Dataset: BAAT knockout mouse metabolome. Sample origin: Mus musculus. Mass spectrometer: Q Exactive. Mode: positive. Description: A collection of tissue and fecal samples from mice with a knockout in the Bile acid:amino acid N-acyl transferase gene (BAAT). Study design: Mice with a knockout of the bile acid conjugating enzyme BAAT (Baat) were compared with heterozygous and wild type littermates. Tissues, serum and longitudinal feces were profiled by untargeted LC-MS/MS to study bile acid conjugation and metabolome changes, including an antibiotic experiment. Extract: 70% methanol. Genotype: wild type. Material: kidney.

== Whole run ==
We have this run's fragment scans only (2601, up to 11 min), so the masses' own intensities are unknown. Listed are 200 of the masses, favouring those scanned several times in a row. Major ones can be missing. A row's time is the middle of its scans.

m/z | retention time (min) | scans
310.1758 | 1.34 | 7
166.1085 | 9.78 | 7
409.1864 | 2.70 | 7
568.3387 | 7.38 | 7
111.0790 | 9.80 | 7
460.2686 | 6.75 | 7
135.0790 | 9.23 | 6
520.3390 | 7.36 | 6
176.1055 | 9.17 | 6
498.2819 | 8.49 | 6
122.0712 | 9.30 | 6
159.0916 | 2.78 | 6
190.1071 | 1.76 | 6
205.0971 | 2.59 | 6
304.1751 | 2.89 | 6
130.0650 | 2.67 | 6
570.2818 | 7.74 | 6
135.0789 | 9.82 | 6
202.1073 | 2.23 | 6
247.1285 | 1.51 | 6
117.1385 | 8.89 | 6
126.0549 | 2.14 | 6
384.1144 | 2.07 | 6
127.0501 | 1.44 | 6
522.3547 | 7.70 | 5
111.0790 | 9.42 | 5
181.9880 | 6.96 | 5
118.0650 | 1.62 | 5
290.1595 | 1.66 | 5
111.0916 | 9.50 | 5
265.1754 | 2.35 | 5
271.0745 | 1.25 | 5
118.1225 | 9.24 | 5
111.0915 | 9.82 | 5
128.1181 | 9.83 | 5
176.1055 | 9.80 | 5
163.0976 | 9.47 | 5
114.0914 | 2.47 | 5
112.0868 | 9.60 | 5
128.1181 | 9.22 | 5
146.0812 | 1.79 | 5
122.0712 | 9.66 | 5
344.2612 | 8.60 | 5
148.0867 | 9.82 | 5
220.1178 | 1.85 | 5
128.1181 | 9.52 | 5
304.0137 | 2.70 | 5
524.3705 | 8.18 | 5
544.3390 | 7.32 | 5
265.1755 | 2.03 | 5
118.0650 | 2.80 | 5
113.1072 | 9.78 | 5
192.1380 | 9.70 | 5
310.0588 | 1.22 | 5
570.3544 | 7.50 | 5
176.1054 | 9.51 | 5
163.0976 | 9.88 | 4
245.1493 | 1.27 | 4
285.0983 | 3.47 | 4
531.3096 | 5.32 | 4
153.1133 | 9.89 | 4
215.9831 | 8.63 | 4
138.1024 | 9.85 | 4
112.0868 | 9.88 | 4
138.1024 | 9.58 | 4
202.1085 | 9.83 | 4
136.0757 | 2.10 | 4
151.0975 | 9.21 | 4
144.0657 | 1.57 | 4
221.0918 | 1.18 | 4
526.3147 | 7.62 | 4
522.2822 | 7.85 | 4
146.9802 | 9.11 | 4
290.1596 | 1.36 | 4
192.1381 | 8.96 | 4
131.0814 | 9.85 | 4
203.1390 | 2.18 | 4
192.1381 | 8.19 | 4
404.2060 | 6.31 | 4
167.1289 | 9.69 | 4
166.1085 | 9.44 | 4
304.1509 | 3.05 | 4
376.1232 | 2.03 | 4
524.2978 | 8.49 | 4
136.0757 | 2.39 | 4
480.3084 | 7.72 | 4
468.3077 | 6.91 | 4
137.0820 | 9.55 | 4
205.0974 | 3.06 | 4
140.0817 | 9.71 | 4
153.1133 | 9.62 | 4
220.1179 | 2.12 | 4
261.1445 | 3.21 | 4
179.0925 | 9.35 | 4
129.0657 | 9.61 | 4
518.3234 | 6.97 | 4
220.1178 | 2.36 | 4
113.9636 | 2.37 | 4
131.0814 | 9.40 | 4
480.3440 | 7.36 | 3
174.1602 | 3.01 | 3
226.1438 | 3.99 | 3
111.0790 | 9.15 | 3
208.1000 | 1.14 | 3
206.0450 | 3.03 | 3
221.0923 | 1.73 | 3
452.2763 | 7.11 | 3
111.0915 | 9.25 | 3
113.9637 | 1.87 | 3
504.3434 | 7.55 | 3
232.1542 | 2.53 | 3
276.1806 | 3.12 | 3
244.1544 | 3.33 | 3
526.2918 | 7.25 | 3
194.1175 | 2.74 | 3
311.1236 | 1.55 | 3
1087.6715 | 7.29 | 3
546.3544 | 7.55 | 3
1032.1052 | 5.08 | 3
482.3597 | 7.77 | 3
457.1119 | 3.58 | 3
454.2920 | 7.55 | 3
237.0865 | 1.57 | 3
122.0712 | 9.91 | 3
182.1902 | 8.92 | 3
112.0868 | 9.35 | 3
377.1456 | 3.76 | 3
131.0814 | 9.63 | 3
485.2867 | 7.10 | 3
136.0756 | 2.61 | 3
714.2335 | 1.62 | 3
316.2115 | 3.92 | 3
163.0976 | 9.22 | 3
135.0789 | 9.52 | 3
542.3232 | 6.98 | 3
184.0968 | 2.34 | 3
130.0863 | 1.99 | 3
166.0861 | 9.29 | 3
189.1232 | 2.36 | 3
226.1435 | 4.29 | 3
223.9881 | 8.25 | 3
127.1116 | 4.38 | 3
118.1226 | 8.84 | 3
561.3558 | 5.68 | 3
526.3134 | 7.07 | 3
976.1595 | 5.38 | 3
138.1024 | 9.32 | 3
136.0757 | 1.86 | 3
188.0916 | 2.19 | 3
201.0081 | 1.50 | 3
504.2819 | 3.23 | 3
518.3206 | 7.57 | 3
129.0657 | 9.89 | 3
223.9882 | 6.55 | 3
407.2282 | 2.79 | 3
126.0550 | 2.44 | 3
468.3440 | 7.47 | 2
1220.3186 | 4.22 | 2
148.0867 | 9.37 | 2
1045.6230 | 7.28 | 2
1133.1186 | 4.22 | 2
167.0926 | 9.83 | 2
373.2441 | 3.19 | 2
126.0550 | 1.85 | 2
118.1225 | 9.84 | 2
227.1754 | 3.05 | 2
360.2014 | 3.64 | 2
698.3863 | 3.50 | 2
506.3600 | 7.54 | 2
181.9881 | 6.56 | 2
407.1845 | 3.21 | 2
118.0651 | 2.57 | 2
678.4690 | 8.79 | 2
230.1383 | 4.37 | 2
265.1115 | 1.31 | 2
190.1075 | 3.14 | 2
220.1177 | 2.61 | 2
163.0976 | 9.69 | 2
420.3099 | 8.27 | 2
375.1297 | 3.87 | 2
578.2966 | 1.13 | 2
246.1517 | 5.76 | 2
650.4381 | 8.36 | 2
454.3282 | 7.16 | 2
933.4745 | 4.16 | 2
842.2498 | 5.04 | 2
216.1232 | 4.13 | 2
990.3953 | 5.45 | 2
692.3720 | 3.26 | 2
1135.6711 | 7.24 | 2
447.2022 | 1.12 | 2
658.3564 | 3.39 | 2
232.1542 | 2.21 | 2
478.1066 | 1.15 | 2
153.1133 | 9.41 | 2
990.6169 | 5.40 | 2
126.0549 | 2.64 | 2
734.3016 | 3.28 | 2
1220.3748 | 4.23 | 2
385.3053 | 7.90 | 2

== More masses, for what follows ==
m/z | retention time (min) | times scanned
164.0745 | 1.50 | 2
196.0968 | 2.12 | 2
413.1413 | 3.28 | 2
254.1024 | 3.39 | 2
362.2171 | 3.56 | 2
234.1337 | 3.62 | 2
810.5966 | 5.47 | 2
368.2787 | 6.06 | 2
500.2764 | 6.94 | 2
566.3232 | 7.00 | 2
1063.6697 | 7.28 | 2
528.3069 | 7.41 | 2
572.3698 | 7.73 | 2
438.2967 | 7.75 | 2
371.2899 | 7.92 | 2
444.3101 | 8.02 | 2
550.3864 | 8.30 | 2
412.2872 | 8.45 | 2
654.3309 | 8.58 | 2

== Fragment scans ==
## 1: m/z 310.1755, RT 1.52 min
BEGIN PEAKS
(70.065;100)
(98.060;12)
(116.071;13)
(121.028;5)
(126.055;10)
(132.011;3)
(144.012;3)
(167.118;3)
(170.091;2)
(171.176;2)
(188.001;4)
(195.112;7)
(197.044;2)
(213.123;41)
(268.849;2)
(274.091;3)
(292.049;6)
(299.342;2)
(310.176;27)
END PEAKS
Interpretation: [M+H]+ of C15H23N3O4; probably Pro-Pro-Pro, O=C(O)C1CCCN1C(=O)C1CCCN1C(=O)C1CCCN1 or a near isomer. Confidence 0.78. Class: Polypeptides.
Annotated peaks: 70.065: C4H8N+; 98.060: C5H8NO+; 116.071: C5H10NO2+; 121.028: C7H5O2+; 126.055: C6H8NO2+; 195.112: C10H15N2O2+; 213.123: C10H17N2O3+; 310.176: precursor

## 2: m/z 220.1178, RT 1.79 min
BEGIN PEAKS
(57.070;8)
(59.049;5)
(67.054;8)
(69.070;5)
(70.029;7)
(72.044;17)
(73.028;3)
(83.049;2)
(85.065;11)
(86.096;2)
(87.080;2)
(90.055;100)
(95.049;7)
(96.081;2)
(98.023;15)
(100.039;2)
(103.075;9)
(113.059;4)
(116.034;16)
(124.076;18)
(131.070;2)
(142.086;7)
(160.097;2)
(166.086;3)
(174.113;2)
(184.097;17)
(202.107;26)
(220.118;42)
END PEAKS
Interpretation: Level 2: pantothenic acid | C9H17NO5 | [M+H]+ | CC(C)(CO)C(O)C(=O)NCCC(=O)O.
Annotated peaks: 57.070: C4H9+; 59.049: C3H7O+; 67.054: C5H7+; 69.070: C5H9+; 70.029: C3H4NO+; 72.044: C3H6NO+; 73.028: C3H5O2+; 83.049: C5H7O+; 85.065: C5H9O+; 86.096: C5H12N+; 87.080: C5H11O+; 90.055: C3H8NO2+; 95.049: C6H7O+; 96.081: C6H10N+; 98.023: C4H4NO2+; 100.039: C4H6NO2+; 103.075: C5H11O2+ (piece *C(O)C(C)(C)CO); 113.059: C6H9O2+; 116.034: C4H6NO3+ (piece *C(=O)NCCC(=O)O); 124.076: C7H10NO+; 131.070: C6H11O3+ (piece *C(=O)C(O)C(C)(C)CO); 142.086: C7H12NO2+; 160.097: C7H14NO3+ (piece *CNC(=O)C(O)C(C)(C)CO); 166.086: C9H12NO2+; 174.113: C8H16NO3+; 184.097: C9H14NO3+; 202.107: C9H16NO4+; 220.118: precursor

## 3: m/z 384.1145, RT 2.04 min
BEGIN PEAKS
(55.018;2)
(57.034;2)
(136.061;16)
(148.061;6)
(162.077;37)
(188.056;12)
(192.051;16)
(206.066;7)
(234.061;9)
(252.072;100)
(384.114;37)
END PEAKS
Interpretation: Neutral formula C14H17N5O8 ([M+H]+); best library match S-N6-succinyladenosine, SMILES O=C(O)CC(Nc1ncnc2c1ncn2C1OC(CO)C(O)C1O)C(=O)O.
Annotated peaks: 136.061: C5H6N5+ protonated adenine; 148.061: C6H6N5+; 162.077: C7H8N5+; 188.056: C8H6N5O+; 192.051: C7H6N5O2+; 252.072: C9H10N5O4+ (piece *n1cnc2c(NC(CC(=O)O)C(=O)O)ncnc21); 384.114: precursor

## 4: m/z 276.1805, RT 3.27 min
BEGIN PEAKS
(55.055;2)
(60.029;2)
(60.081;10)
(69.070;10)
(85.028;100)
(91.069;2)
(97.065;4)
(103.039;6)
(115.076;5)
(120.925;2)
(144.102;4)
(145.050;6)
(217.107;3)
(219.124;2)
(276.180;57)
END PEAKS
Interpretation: [M+H]+ of CAR 6:0;O, C13H25NO5 (rule-based lipid annotation).
Annotated peaks: 60.081: C3H10N+; 69.070: C5H9+; 85.028: C4H5O2+; 97.065: C6H9O+; 103.039: C4H7O3+; 115.076: C6H11O2+; 145.050: C6H9O4+; 276.180: precursor

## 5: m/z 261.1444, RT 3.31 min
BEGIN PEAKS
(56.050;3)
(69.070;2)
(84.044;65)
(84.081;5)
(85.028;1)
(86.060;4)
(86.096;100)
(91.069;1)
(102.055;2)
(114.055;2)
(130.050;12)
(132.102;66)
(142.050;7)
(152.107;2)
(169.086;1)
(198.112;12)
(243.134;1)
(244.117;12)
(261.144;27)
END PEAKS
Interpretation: Level 2: gamma-Glutamylleucine | C11H20N2O5 | [M+H]+ | CC(C)CC(N=C(O)CCC(N)C(=O)O)C(=O)O Isomers are not excluded.
Annotated peaks: 56.050: C3H6N+; 84.044: C4H6NO+; 86.060: C4H8NO+; 86.096: C5H12N+; 102.055: C4H8NO2+; 130.050: C5H8NO3+; 132.102: C6H14NO2+; 142.050: C6H8NO3+; 152.107: C9H14NO+; 169.086: C9H13O3+; 198.112: C10H16NO3+; 243.134: C11H19N2O4+; 244.117: C11H18NO5+; 261.144: precursor

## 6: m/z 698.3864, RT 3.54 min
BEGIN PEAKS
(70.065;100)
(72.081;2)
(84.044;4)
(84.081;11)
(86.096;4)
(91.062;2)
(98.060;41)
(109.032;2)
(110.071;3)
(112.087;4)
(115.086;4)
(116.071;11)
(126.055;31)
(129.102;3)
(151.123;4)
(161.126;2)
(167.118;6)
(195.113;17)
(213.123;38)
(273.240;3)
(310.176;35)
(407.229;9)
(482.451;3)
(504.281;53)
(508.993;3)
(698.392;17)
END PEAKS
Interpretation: [M+H]+ of C35H51N7O8; probably O=C(O)C1CCCN1C(=O)C1CCCN1C(=O)C1CCCN1C(=O)C1CCCN1C(=O)C1CCCN1C(=O)C1CCCN1C(=O)C1CCCN1 or a near isomer. Confidence 0.72.
Annotated peaks: 70.065: C4H8N+; 84.081: C5H10N+; 98.060: C5H8NO+; 112.087: C5H10N3+; 116.071: C5H10NO2+; 126.055: C6H8NO2+; 167.118: C9H15N2O+; 195.113: C10H15N2O2+; 213.123: C10H17N2O3+; 407.229: C20H31N4O5+; 504.281: C25H38N5O6+; 698.392: precursor

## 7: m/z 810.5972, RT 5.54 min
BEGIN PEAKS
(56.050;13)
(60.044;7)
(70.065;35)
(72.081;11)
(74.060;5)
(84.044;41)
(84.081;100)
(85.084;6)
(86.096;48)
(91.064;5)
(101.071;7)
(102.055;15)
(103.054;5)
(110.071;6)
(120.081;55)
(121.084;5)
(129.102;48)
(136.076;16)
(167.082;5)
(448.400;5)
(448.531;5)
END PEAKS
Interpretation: Probably PC 36:1, C44H86NO8P, as [M+Na]+. Another ion of the same compound would help confirm this. Confidence 0.90.
Annotated peaks: 56.050: C3H6N+; 60.044: C2H6NO+; 70.065: C4H8N+; 72.081: C4H10N+; 74.060: C3H8NO+; 84.044: C4H6NO+; 84.081: C5H10N+; 86.096: C5H12N+; 102.055: C4H8NO2+; 103.054: C8H7+; 120.081: C8H10N+; 136.076: C8H10NO+; 448.400: C25H54NO5+

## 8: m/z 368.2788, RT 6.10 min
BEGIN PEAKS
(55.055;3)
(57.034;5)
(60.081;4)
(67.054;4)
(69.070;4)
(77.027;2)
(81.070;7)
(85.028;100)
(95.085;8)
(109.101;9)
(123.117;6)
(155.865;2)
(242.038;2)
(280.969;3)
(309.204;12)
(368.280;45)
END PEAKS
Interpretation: [M+H]+ of CAR 14:2, C21H37NO4 (rule-based lipid annotation).
Annotated peaks: 57.034: C3H5O+; 60.081: C3H10N+; 69.070: C5H9+; 81.070: C6H9+; 85.028: C4H5O2+; 95.085: C7H11+; 109.101: C8H13+; 123.117: C9H15+; 368.280: precursor

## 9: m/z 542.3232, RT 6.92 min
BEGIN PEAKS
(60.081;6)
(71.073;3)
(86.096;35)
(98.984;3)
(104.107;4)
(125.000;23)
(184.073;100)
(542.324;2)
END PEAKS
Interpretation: lysophosphatidylcholine; LPC 20:5; C28H48NO7P; [M+H]+.
Annotated peaks: 60.081: C3H10N+; 86.096: C5H12N+; 125.000: C2H6O4P+; 184.073: C5H15NO4P+; 542.324: precursor

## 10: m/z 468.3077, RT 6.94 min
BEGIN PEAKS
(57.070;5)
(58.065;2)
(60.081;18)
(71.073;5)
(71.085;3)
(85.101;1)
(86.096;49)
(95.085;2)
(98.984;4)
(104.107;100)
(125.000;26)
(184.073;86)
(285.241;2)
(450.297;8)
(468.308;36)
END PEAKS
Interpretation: LPC 14:0, C22H46NO7P, [M+H]+; lysophosphatidylcholine by its class-specific fragments.
Annotated peaks: 57.070: C4H9+; 60.081: C3H10N+; 86.096: C5H12N+; 104.107: C5H14NO+; 125.000: C2H6O4P+; 184.073: C5H15NO4P+; 450.297: C22H45NO6P+; 468.308: precursor

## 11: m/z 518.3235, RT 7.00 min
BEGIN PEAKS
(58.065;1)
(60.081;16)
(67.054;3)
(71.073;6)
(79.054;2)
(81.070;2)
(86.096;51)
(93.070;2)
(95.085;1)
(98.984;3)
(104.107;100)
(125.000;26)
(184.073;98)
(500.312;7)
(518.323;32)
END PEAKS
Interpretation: LPC 18:3, C26H48NO7P, [M+H]+; lysophosphatidylcholine by its class-specific fragments. The chain is known only by its carbons and double bonds.
Annotated peaks: 60.081: C3H10N+; 86.096: C5H12N+; 104.107: C5H14NO+; 125.000: C2H6O4P+; 184.073: C5H15NO4P+; 500.312: C26H47NO6P+; 518.323: precursor

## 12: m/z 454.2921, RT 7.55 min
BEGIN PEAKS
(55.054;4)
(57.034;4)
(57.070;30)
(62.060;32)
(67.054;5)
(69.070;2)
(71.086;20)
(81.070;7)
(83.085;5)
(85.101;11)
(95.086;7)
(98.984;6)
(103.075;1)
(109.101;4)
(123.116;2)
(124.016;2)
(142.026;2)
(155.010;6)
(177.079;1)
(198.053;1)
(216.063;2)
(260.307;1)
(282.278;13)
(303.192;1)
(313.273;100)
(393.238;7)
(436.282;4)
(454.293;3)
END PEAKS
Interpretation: [M+H]+ of LPE 16:0, C21H44NO7P (rule-based lipid annotation). The spectrum gives chain length, not branching or attachment site.
Annotated peaks: 57.034: C3H5O+; 57.070: C4H9+; 62.060: C2H8NO+; 67.054: C5H7+; 71.086: C5H11+; 81.070: C6H9+; 83.085: C6H11+; 85.101: C6H13+; 95.086: C7H11+; 98.984: H4O4P+; 155.010: C3H8O5P+; 282.278: C18H36NO+; 313.273: C19H37O3+; 393.238: C19H38O6P+; 454.293: precursor

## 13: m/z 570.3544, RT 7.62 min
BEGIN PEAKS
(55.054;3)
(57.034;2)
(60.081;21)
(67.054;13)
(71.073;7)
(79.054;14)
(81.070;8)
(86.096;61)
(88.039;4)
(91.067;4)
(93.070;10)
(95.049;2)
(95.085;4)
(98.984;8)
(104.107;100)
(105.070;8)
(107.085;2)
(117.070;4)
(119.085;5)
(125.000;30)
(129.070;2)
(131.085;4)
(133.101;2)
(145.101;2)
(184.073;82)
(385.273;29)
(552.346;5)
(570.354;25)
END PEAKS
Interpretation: LPC 22:5, C30H52NO7P, [M+H]+; lysophosphatidylcholine by its class-specific fragments.
Annotated peaks: 60.081: C3H10N+; 67.054: C5H7+; 79.054: C6H7+; 81.070: C6H9+; 86.096: C5H12N+; 93.070: C7H9+; 98.984: H4O4P+; 104.107: C5H14NO+; 105.070: C8H9+; 117.070: C9H9+; 119.085: C9H11+; 125.000: C2H6O4P+; 184.073: C5H15NO4P+; 385.273: C25H37O3+; 552.346: C30H51NO6P+; 570.354: precursor

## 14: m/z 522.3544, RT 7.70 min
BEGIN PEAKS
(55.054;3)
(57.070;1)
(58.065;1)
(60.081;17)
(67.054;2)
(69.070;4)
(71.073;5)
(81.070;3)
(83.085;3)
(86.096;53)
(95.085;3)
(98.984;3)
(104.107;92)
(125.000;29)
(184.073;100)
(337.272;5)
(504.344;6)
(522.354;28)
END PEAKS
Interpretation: Level 3: LPC 18:1 | C26H52NO7P | [M+H]+.
Annotated peaks: 60.081: C3H10N+; 86.096: C5H12N+; 104.107: C5H14NO+; 125.000: C2H6O4P+; 184.073: C5H15NO4P+; 337.272: C21H37O3+; 504.344: C26H51NO6P+; 522.354: precursor

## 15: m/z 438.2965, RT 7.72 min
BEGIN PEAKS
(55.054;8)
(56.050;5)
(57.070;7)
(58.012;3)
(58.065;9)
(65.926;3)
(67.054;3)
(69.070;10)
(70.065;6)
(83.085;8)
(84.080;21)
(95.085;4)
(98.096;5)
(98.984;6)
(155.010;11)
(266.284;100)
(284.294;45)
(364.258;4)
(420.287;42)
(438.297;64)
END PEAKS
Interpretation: C21H44NO6P, [M+H]+: LPE O-16:1 or an isomer (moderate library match).
Annotated peaks: 83.085: C6H11+; 84.080: C5H10N+; 95.085: C7H11+; 98.096: C6H12N+; 98.984: H4O4P+; 155.010: C3H8O5P+; 266.284: C18H36N+; 284.294: C18H38NO+; 420.287: C21H43NO5P+; 438.297: precursor

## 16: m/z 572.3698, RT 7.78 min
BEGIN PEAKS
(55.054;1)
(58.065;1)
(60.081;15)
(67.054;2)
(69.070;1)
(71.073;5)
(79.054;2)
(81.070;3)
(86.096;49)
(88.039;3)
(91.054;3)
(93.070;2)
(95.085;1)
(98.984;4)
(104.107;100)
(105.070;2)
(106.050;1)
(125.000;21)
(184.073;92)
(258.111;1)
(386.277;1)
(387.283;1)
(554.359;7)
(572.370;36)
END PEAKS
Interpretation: Lipid: LPC 22:4 (C30H54NO7P, [M+H]+).
Annotated peaks: 60.081: C3H10N+; 86.096: C5H12N+; 104.107: C5H14NO+; 125.000: C2H6O4P+; 184.073: C5H15NO4P+; 554.359: C30H53NO6P+; 572.370: precursor

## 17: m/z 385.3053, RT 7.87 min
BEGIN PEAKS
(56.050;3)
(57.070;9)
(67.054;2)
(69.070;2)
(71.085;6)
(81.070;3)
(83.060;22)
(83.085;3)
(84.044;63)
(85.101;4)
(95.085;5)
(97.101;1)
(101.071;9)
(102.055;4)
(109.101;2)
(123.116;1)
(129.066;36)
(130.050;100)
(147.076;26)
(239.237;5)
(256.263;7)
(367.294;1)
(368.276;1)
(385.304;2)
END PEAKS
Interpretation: Neutral formula C21H40N2O4 ([M+H]+); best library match Gln-C16:0, SMILES CCCCCCCCCCCCCCCC(=O)NC(CCC(N)=O)C(=O)O. Chain, branch and double-bond positions are not determined.
Annotated peaks: 56.050: C3H6N+; 57.070: C4H9+; 67.054: C5H7+; 69.070: C5H9+; 71.085: C5H11+; 81.070: C6H9+; 83.060: C4H7N2+; 83.085: C6H11+; 84.044: C4H6NO+; 85.101: C6H13+; 95.085: C7H11+; 97.101: C7H13+; 101.071: C4H9N2O+; 102.055: C4H8NO2+; 109.101: C8H13+; 123.116: C9H15+; 129.066: C5H9N2O2+; 130.050: C5H8NO3+; 147.076: C5H11N2O3+; 256.263: C16H34NO+; 385.304: precursor

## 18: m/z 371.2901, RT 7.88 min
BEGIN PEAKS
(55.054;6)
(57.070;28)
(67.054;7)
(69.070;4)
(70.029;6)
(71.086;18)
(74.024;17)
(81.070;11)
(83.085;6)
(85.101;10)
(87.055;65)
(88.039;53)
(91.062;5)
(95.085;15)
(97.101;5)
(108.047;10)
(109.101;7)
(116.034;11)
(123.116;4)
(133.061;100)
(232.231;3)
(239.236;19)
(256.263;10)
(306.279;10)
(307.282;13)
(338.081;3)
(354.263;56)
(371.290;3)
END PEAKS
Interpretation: C20H38N2O4, [M+H]+: CCCCCCCCCCCCCCCC(=O)NC(CC(N)=O)C(=O)O or an isomer (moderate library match). Branching and double-bond position are not determined by this spectrum.
Annotated peaks: 55.054: C4H7+; 57.070: C4H9+; 67.054: C5H7+; 69.070: C5H9+; 70.029: C3H4NO+; 71.086: C5H11+; 74.024: C2H4NO2+; 81.070: C6H9+; 83.085: C6H11+; 85.101: C6H13+; 87.055: C3H7N2O+; 88.039: C3H6NO2+; 95.085: C7H11+; 97.101: C7H13+; 109.101: C8H13+; 116.034: C4H6NO3+; 123.116: C9H15+; 133.061: C4H9N2O3+; 256.263: C16H34NO+; 371.290: precursor

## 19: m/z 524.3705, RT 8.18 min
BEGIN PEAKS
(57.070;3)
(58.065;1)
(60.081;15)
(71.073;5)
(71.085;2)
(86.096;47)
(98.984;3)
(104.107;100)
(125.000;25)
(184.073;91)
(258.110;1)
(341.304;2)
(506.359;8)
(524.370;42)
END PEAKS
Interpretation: [M+H]+ of LPC 18:0, C26H54NO7P (rule-based lipid annotation).
Annotated peaks: 60.081: C3H10N+; 86.096: C5H12N+; 104.107: C5H14NO+; 125.000: C2H6O4P+; 184.073: C5H15NO4P+; 506.359: C26H53NO6P+; 524.370: precursor

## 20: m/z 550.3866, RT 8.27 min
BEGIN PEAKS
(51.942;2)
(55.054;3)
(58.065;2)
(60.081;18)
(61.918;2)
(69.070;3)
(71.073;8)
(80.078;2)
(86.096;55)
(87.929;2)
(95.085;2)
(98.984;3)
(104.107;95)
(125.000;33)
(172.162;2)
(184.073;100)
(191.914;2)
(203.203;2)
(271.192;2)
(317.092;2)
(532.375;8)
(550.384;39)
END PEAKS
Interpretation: LPC 20:1, C28H56NO7P, [M+H]+; lysophosphatidylcholine by its class-specific fragments.
Annotated peaks: 60.081: C3H10N+; 86.096: C5H12N+; 104.107: C5H14NO+; 125.000: C2H6O4P+; 184.073: C5H15NO4P+; 532.375: C28H55NO6P+; 550.384: precursor

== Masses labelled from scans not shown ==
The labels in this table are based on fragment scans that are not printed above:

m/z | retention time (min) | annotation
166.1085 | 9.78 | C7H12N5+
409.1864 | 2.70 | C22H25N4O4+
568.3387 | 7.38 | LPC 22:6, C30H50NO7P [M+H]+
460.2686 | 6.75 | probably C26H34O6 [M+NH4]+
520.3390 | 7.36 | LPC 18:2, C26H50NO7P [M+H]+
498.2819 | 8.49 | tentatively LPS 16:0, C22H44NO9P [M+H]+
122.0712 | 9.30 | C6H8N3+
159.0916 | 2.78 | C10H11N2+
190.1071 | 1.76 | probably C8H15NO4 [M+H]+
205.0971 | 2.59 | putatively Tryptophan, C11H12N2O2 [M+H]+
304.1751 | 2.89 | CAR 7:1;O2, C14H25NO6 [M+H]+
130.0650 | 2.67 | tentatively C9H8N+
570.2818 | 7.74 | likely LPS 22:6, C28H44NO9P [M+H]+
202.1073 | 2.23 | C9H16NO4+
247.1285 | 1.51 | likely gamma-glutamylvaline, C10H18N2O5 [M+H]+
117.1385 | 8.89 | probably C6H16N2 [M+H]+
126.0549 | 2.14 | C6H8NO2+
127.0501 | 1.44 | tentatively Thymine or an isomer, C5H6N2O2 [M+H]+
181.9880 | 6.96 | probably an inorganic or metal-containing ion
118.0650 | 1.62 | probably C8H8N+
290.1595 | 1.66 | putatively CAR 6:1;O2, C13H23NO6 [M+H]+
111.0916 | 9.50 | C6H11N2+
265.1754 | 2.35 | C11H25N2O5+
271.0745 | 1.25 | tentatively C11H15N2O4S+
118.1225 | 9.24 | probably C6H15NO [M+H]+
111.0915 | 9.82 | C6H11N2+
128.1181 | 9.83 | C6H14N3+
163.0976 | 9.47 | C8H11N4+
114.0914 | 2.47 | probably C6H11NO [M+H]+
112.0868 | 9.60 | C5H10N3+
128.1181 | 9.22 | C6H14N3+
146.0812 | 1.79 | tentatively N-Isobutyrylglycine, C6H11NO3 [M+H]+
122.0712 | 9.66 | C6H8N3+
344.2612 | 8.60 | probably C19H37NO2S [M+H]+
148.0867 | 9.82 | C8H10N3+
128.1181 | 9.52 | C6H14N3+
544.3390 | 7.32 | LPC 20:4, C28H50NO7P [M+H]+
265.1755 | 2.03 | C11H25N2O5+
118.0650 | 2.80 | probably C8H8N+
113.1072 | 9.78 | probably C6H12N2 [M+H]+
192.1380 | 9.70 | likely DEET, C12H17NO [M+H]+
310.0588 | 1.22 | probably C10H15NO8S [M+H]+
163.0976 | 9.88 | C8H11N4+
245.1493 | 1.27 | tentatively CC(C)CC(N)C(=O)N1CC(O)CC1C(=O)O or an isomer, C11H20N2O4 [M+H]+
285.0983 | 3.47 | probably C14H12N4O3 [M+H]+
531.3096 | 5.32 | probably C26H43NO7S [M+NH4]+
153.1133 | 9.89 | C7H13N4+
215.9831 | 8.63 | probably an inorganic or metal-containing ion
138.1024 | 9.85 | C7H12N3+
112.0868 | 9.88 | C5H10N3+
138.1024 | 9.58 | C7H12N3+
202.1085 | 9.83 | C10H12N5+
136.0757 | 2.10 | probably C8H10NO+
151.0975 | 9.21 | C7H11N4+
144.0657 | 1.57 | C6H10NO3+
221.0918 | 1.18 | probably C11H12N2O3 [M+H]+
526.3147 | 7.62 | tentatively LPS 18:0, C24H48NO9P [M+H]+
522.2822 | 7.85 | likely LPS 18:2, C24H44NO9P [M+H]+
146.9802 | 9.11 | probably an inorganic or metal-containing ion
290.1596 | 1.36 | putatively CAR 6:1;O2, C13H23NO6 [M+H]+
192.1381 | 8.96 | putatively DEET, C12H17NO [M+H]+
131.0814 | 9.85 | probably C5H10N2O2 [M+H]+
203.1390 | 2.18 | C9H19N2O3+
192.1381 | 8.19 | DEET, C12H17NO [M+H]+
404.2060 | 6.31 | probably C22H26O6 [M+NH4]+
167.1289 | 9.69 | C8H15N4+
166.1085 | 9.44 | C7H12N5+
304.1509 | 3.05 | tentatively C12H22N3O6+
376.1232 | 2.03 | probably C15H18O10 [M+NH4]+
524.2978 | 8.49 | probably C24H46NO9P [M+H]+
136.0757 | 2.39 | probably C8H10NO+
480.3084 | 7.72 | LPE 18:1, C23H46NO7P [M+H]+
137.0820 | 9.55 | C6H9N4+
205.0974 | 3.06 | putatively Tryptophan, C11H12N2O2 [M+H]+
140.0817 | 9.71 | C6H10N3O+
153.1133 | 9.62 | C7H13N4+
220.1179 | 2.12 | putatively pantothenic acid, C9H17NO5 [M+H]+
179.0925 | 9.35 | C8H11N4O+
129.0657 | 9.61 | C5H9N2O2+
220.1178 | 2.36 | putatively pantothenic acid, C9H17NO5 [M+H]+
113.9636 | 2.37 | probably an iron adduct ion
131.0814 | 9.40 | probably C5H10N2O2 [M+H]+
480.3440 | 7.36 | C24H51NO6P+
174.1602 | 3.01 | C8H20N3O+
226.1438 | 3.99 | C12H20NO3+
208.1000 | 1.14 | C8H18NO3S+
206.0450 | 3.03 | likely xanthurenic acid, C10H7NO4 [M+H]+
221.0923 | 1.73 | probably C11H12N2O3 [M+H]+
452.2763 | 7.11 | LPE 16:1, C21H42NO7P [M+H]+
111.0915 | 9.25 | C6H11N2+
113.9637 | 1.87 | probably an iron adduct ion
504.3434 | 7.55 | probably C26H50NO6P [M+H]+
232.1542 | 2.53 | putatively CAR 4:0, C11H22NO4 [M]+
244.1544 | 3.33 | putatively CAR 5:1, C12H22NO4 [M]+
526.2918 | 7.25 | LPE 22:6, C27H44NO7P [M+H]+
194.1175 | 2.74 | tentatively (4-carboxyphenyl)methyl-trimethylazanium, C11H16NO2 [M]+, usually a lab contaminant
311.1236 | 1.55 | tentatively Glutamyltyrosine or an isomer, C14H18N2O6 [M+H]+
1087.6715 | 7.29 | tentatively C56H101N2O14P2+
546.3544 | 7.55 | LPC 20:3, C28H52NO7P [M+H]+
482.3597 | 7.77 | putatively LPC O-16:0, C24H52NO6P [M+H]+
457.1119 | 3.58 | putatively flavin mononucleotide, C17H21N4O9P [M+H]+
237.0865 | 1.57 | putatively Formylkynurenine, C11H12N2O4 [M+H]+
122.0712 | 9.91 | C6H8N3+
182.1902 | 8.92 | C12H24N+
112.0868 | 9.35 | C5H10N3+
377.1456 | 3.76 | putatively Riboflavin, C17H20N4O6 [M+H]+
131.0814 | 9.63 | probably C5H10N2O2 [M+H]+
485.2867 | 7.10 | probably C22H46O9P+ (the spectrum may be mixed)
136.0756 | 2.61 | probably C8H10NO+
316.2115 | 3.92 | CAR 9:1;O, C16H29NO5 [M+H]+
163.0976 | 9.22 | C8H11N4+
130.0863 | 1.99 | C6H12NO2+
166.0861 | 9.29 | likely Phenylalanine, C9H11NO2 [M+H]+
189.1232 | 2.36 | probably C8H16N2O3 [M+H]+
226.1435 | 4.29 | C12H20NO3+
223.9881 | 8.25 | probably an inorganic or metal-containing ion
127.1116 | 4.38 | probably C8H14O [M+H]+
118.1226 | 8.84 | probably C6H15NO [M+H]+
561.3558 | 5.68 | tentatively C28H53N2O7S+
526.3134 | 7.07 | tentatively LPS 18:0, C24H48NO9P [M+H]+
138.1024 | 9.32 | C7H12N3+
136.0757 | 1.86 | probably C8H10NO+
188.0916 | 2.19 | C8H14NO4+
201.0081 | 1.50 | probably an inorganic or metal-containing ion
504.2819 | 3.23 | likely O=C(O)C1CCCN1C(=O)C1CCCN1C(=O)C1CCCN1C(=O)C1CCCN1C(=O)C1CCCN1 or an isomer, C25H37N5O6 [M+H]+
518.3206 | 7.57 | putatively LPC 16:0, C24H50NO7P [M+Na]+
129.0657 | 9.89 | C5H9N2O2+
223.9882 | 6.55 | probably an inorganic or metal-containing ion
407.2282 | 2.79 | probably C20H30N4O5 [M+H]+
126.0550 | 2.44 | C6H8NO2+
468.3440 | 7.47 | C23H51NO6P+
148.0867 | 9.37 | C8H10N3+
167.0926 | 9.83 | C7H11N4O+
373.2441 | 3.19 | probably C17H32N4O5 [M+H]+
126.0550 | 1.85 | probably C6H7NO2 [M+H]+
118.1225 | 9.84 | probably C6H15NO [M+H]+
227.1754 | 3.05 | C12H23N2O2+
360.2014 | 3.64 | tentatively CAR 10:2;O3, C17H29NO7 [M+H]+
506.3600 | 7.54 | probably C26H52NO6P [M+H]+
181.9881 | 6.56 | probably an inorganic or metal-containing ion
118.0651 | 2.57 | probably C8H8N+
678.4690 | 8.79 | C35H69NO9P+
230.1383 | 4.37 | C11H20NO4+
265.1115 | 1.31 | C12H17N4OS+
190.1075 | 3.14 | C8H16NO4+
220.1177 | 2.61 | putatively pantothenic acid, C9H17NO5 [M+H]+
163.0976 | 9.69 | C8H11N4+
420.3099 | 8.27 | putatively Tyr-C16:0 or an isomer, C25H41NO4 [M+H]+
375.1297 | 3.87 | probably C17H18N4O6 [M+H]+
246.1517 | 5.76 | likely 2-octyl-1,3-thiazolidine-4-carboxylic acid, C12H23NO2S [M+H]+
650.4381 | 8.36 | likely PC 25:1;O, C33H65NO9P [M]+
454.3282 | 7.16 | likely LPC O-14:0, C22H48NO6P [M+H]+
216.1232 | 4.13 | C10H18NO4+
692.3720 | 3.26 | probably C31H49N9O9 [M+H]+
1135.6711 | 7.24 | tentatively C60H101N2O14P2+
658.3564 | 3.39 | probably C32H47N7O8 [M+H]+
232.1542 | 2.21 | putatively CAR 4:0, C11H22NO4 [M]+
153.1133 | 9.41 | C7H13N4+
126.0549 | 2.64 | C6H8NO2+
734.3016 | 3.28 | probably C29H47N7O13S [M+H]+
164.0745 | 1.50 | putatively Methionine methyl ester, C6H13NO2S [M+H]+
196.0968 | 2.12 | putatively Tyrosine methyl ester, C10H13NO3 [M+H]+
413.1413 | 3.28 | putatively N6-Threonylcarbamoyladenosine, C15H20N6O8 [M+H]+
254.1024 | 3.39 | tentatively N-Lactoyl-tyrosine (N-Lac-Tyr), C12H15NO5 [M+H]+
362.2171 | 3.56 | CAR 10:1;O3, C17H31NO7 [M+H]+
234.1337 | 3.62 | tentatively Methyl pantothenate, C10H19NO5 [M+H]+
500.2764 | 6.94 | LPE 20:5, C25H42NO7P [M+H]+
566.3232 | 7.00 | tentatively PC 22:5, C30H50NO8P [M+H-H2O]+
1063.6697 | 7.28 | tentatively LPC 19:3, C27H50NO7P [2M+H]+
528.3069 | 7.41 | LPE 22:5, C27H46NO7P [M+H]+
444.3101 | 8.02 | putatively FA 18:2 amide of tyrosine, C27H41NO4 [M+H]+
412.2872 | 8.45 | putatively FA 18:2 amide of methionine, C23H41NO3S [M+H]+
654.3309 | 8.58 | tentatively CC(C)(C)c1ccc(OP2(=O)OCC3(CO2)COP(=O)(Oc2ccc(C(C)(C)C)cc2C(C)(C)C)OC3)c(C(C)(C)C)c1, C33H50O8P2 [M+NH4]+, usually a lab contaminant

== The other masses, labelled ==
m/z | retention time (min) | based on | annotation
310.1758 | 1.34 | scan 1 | likely Pro-Pro-Pro or an isomer, C15H23N3O4 [M+H]+
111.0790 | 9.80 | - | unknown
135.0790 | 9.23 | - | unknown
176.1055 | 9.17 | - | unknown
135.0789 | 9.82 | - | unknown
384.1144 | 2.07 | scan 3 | putatively S-N6-succinyladenosine, C14H17N5O8 [M+H]+
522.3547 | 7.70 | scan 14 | LPC 18:1, C26H52NO7P [M+H]+
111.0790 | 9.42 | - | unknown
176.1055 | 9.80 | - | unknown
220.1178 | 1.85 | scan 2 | putatively pantothenic acid, C9H17NO5 [M+H]+
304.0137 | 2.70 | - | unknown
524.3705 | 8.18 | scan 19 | LPC 18:0, C26H54NO7P [M+H]+
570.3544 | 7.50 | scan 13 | LPC 22:5, C30H52NO7P [M+H]+
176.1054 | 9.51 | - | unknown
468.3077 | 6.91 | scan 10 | LPC 14:0, C22H46NO7P [M+H]+
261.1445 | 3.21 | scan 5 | putatively gamma-Glutamylleucine or an isomer, C11H20N2O5 [M+H]+
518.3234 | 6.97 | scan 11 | LPC 18:3, C26H48NO7P [M+H]+
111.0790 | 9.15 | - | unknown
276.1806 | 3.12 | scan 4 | CAR 6:0;O, C13H25NO5 [M+H]+
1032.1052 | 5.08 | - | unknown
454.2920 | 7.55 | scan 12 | LPE 16:0, C21H44NO7P [M+H]+
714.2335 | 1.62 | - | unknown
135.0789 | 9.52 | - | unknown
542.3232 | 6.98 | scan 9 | LPC 20:5, C28H48NO7P [M+H]+
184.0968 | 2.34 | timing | probably [M+H-2H2O]+ of the molecule that gives 220.1178 (putatively pantothenic acid)
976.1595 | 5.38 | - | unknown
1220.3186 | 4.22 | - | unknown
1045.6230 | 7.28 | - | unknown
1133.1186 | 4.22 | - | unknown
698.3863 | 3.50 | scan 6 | likely O=C(O)C1CCCN1C(=O)C1CCCN1C(=O)C1CCCN1C(=O)C1CCCN1C(=O)C1CCCN1C(=O)C1CCCN1C(=O)C1CCCN1 or an isomer, C35H51N7O8 [M+H]+
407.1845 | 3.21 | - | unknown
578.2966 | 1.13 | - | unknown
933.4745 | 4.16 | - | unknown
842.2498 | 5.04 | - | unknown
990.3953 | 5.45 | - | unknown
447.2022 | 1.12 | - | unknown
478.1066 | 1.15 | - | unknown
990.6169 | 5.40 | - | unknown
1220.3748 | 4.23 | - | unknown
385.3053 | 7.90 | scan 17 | putatively Gln-C16:0 or an isomer, C21H40N2O4 [M+H]+
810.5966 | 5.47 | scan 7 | likely PC 36:1, C44H86NO8P [M+Na]+
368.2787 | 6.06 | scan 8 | CAR 14:2, C21H37NO4 [M+H]+
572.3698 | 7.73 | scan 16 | LPC 22:4, C30H54NO7P [M+H]+
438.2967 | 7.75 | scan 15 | tentatively LPE O-16:1 or an isomer, C21H44NO6P [M+H]+
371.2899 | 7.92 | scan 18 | tentatively CCCCCCCCCCCCCCCC(=O)NC(CC(N)=O)C(=O)O or an isomer, C20H38N2O4 [M+H]+
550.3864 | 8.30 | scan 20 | LPC 20:1, C28H56NO7P [M+H]+

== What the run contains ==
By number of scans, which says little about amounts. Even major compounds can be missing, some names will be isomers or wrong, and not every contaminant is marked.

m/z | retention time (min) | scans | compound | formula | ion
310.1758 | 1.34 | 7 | likely Pro-Pro-Pro or an isomer | C15H23N3O4 | [M+H]+
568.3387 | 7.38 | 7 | LPC 22:6 | C30H50NO7P | [M+H]+
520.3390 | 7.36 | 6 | LPC 18:2 | C26H50NO7P | [M+H]+
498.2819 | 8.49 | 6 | tentatively LPS 16:0 | C22H44NO9P | [M+H]+
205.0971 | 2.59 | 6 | putatively Tryptophan | C11H12N2O2 | [M+H]+
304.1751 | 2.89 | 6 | CAR 7:1;O2 | C14H25NO6 | [M+H]+
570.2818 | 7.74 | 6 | likely LPS 22:6 | C28H44NO9P | [M+H]+
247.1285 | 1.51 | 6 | likely gamma-glutamylvaline | C10H18N2O5 | [M+H]+
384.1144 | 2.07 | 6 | putatively S-N6-succinyladenosine | C14H17N5O8 | [M+H]+
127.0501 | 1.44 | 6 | tentatively Thymine or an isomer | C5H6N2O2 | [M+H]+
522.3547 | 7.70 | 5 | LPC 18:1 | C26H52NO7P | [M+H]+
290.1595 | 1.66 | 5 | putatively CAR 6:1;O2 | C13H23NO6 | [M+H]+
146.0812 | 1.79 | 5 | tentatively N-Isobutyrylglycine | C6H11NO3 | [M+H]+
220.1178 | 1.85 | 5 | putatively pantothenic acid | C9H17NO5 | [M+H]+
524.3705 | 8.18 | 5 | LPC 18:0 | C26H54NO7P | [M+H]+
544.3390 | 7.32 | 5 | LPC 20:4 | C28H50NO7P | [M+H]+
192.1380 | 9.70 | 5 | likely DEET | C12H17NO | [M+H]+
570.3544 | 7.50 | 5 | LPC 22:5 | C30H52NO7P | [M+H]+
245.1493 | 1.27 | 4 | tentatively CC(C)CC(N)C(=O)N1CC(O)CC1C(=O)O or an isomer | C11H20N2O4 | [M+H]+
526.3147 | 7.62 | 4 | tentatively LPS 18:0 | C24H48NO9P | [M+H]+
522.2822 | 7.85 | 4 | likely LPS 18:2 | C24H44NO9P | [M+H]+
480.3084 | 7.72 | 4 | LPE 18:1 | C23H46NO7P | [M+H]+
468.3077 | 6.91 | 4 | LPC 14:0 | C22H46NO7P | [M+H]+
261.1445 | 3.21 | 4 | putatively gamma-Glutamylleucine or an isomer | C11H20N2O5 | [M+H]+
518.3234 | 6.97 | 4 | LPC 18:3 | C26H48NO7P | [M+H]+
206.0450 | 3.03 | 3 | likely xanthurenic acid | C10H7NO4 | [M+H]+
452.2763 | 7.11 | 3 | LPE 16:1 | C21H42NO7P | [M+H]+
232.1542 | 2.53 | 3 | putatively CAR 4:0 | C11H22NO4 | [M]+
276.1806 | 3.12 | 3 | CAR 6:0;O | C13H25NO5 | [M+H]+
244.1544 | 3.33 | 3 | putatively CAR 5:1 | C12H22NO4 | [M]+
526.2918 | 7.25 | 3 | LPE 22:6 | C27H44NO7P | [M+H]+
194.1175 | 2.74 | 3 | tentatively (4-carboxyphenyl)methyl-trimethylazanium, usually a lab contaminant | C11H16NO2 | [M]+
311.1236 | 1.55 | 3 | tentatively Glutamyltyrosine or an isomer | C14H18N2O6 | [M+H]+
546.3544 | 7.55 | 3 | LPC 20:3 | C28H52NO7P | [M+H]+
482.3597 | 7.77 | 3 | putatively LPC O-16:0 | C24H52NO6P | [M+H]+
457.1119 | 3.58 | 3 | putatively flavin mononucleotide | C17H21N4O9P | [M+H]+
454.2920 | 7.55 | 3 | LPE 16:0 | C21H44NO7P | [M+H]+
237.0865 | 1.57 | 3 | putatively Formylkynurenine | C11H12N2O4 | [M+H]+
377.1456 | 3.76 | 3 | putatively Riboflavin | C17H20N4O6 | [M+H]+
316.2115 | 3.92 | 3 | CAR 9:1;O | C16H29NO5 | [M+H]+
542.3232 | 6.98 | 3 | LPC 20:5 | C28H48NO7P | [M+H]+
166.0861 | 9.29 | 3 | likely Phenylalanine | C9H11NO2 | [M+H]+
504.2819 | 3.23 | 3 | likely O=C(O)C1CCCN1C(=O)C1CCCN1C(=O)C1CCCN1C(=O)C1CCCN1C(=O)C1CCCN1 or an isomer | C25H37N5O6 | [M+H]+
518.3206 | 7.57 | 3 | putatively LPC 16:0 | C24H50NO7P | [M+Na]+
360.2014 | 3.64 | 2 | tentatively CAR 10:2;O3 | C17H29NO7 | [M+H]+
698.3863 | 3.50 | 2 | likely O=C(O)C1CCCN1C(=O)C1CCCN1C(=O)C1CCCN1C(=O)C1CCCN1C(=O)C1CCCN1C(=O)C1CCCN1C(=O)C1CCCN1 or an isomer | C35H51N7O8 | [M+H]+
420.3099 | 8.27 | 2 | putatively Tyr-C16:0 or an isomer | C25H41NO4 | [M+H]+
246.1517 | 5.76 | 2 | likely 2-octyl-1,3-thiazolidine-4-carboxylic acid | C12H23NO2S | [M+H]+
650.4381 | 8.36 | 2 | likely PC 25:1;O | C33H65NO9P | [M]+
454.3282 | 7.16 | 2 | likely LPC O-14:0 | C22H48NO6P | [M+H]+
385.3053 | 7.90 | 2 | putatively Gln-C16:0 or an isomer | C21H40N2O4 | [M+H]+
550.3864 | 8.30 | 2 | LPC 20:1 | C28H56NO7P | [M+H]+
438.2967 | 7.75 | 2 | tentatively LPE O-16:1 or an isomer | C21H44NO6P | [M+H]+
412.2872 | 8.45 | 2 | putatively FA 18:2 amide of methionine | C23H41NO3S | [M+H]+
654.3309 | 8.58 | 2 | tentatively CC(C)(C)c1ccc(OP2(=O)OCC3(CO2)COP(=O)(Oc2ccc(C(C)(C)C)cc2C(C)(C)C)OC3)c(C(C)(C)C)c1, usually a lab contaminant | C33H50O8P2 | [M+NH4]+
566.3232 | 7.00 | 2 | tentatively PC 22:5 | C30H50NO8P | [M+H-H2O]+
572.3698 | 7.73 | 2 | LPC 22:4 | C30H54NO7P | [M+H]+
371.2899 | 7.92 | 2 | tentatively CCCCCCCCCCCCCCCC(=O)NC(CC(N)=O)C(=O)O or an isomer | C20H38N2O4 | [M+H]+
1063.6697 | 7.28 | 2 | tentatively LPC 19:3 | C27H50NO7P | [2M+H]+
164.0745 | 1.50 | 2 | putatively Methionine methyl ester | C6H13NO2S | [M+H]+
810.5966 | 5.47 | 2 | likely PC 36:1 | C44H86NO8P | [M+Na]+
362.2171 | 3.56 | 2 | CAR 10:1;O3 | C17H31NO7 | [M+H]+
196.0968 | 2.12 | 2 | putatively Tyrosine methyl ester | C10H13NO3 | [M+H]+
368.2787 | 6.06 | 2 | CAR 14:2 | C21H37NO4 | [M+H]+
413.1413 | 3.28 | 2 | putatively N6-Threonylcarbamoyladenosine | C15H20N6O8 | [M+H]+
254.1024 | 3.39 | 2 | tentatively N-Lactoyl-tyrosine (N-Lac-Tyr) | C12H15NO5 | [M+H]+
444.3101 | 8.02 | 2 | putatively FA 18:2 amide of tyrosine | C27H41NO4 | [M+H]+
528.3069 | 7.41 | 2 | LPE 22:5 | C27H46NO7P | [M+H]+
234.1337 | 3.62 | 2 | tentatively Methyl pantothenate | C10H19NO5 | [M+H]+
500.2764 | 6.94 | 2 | LPE 20:5 | C25H42NO7P | [M+H]+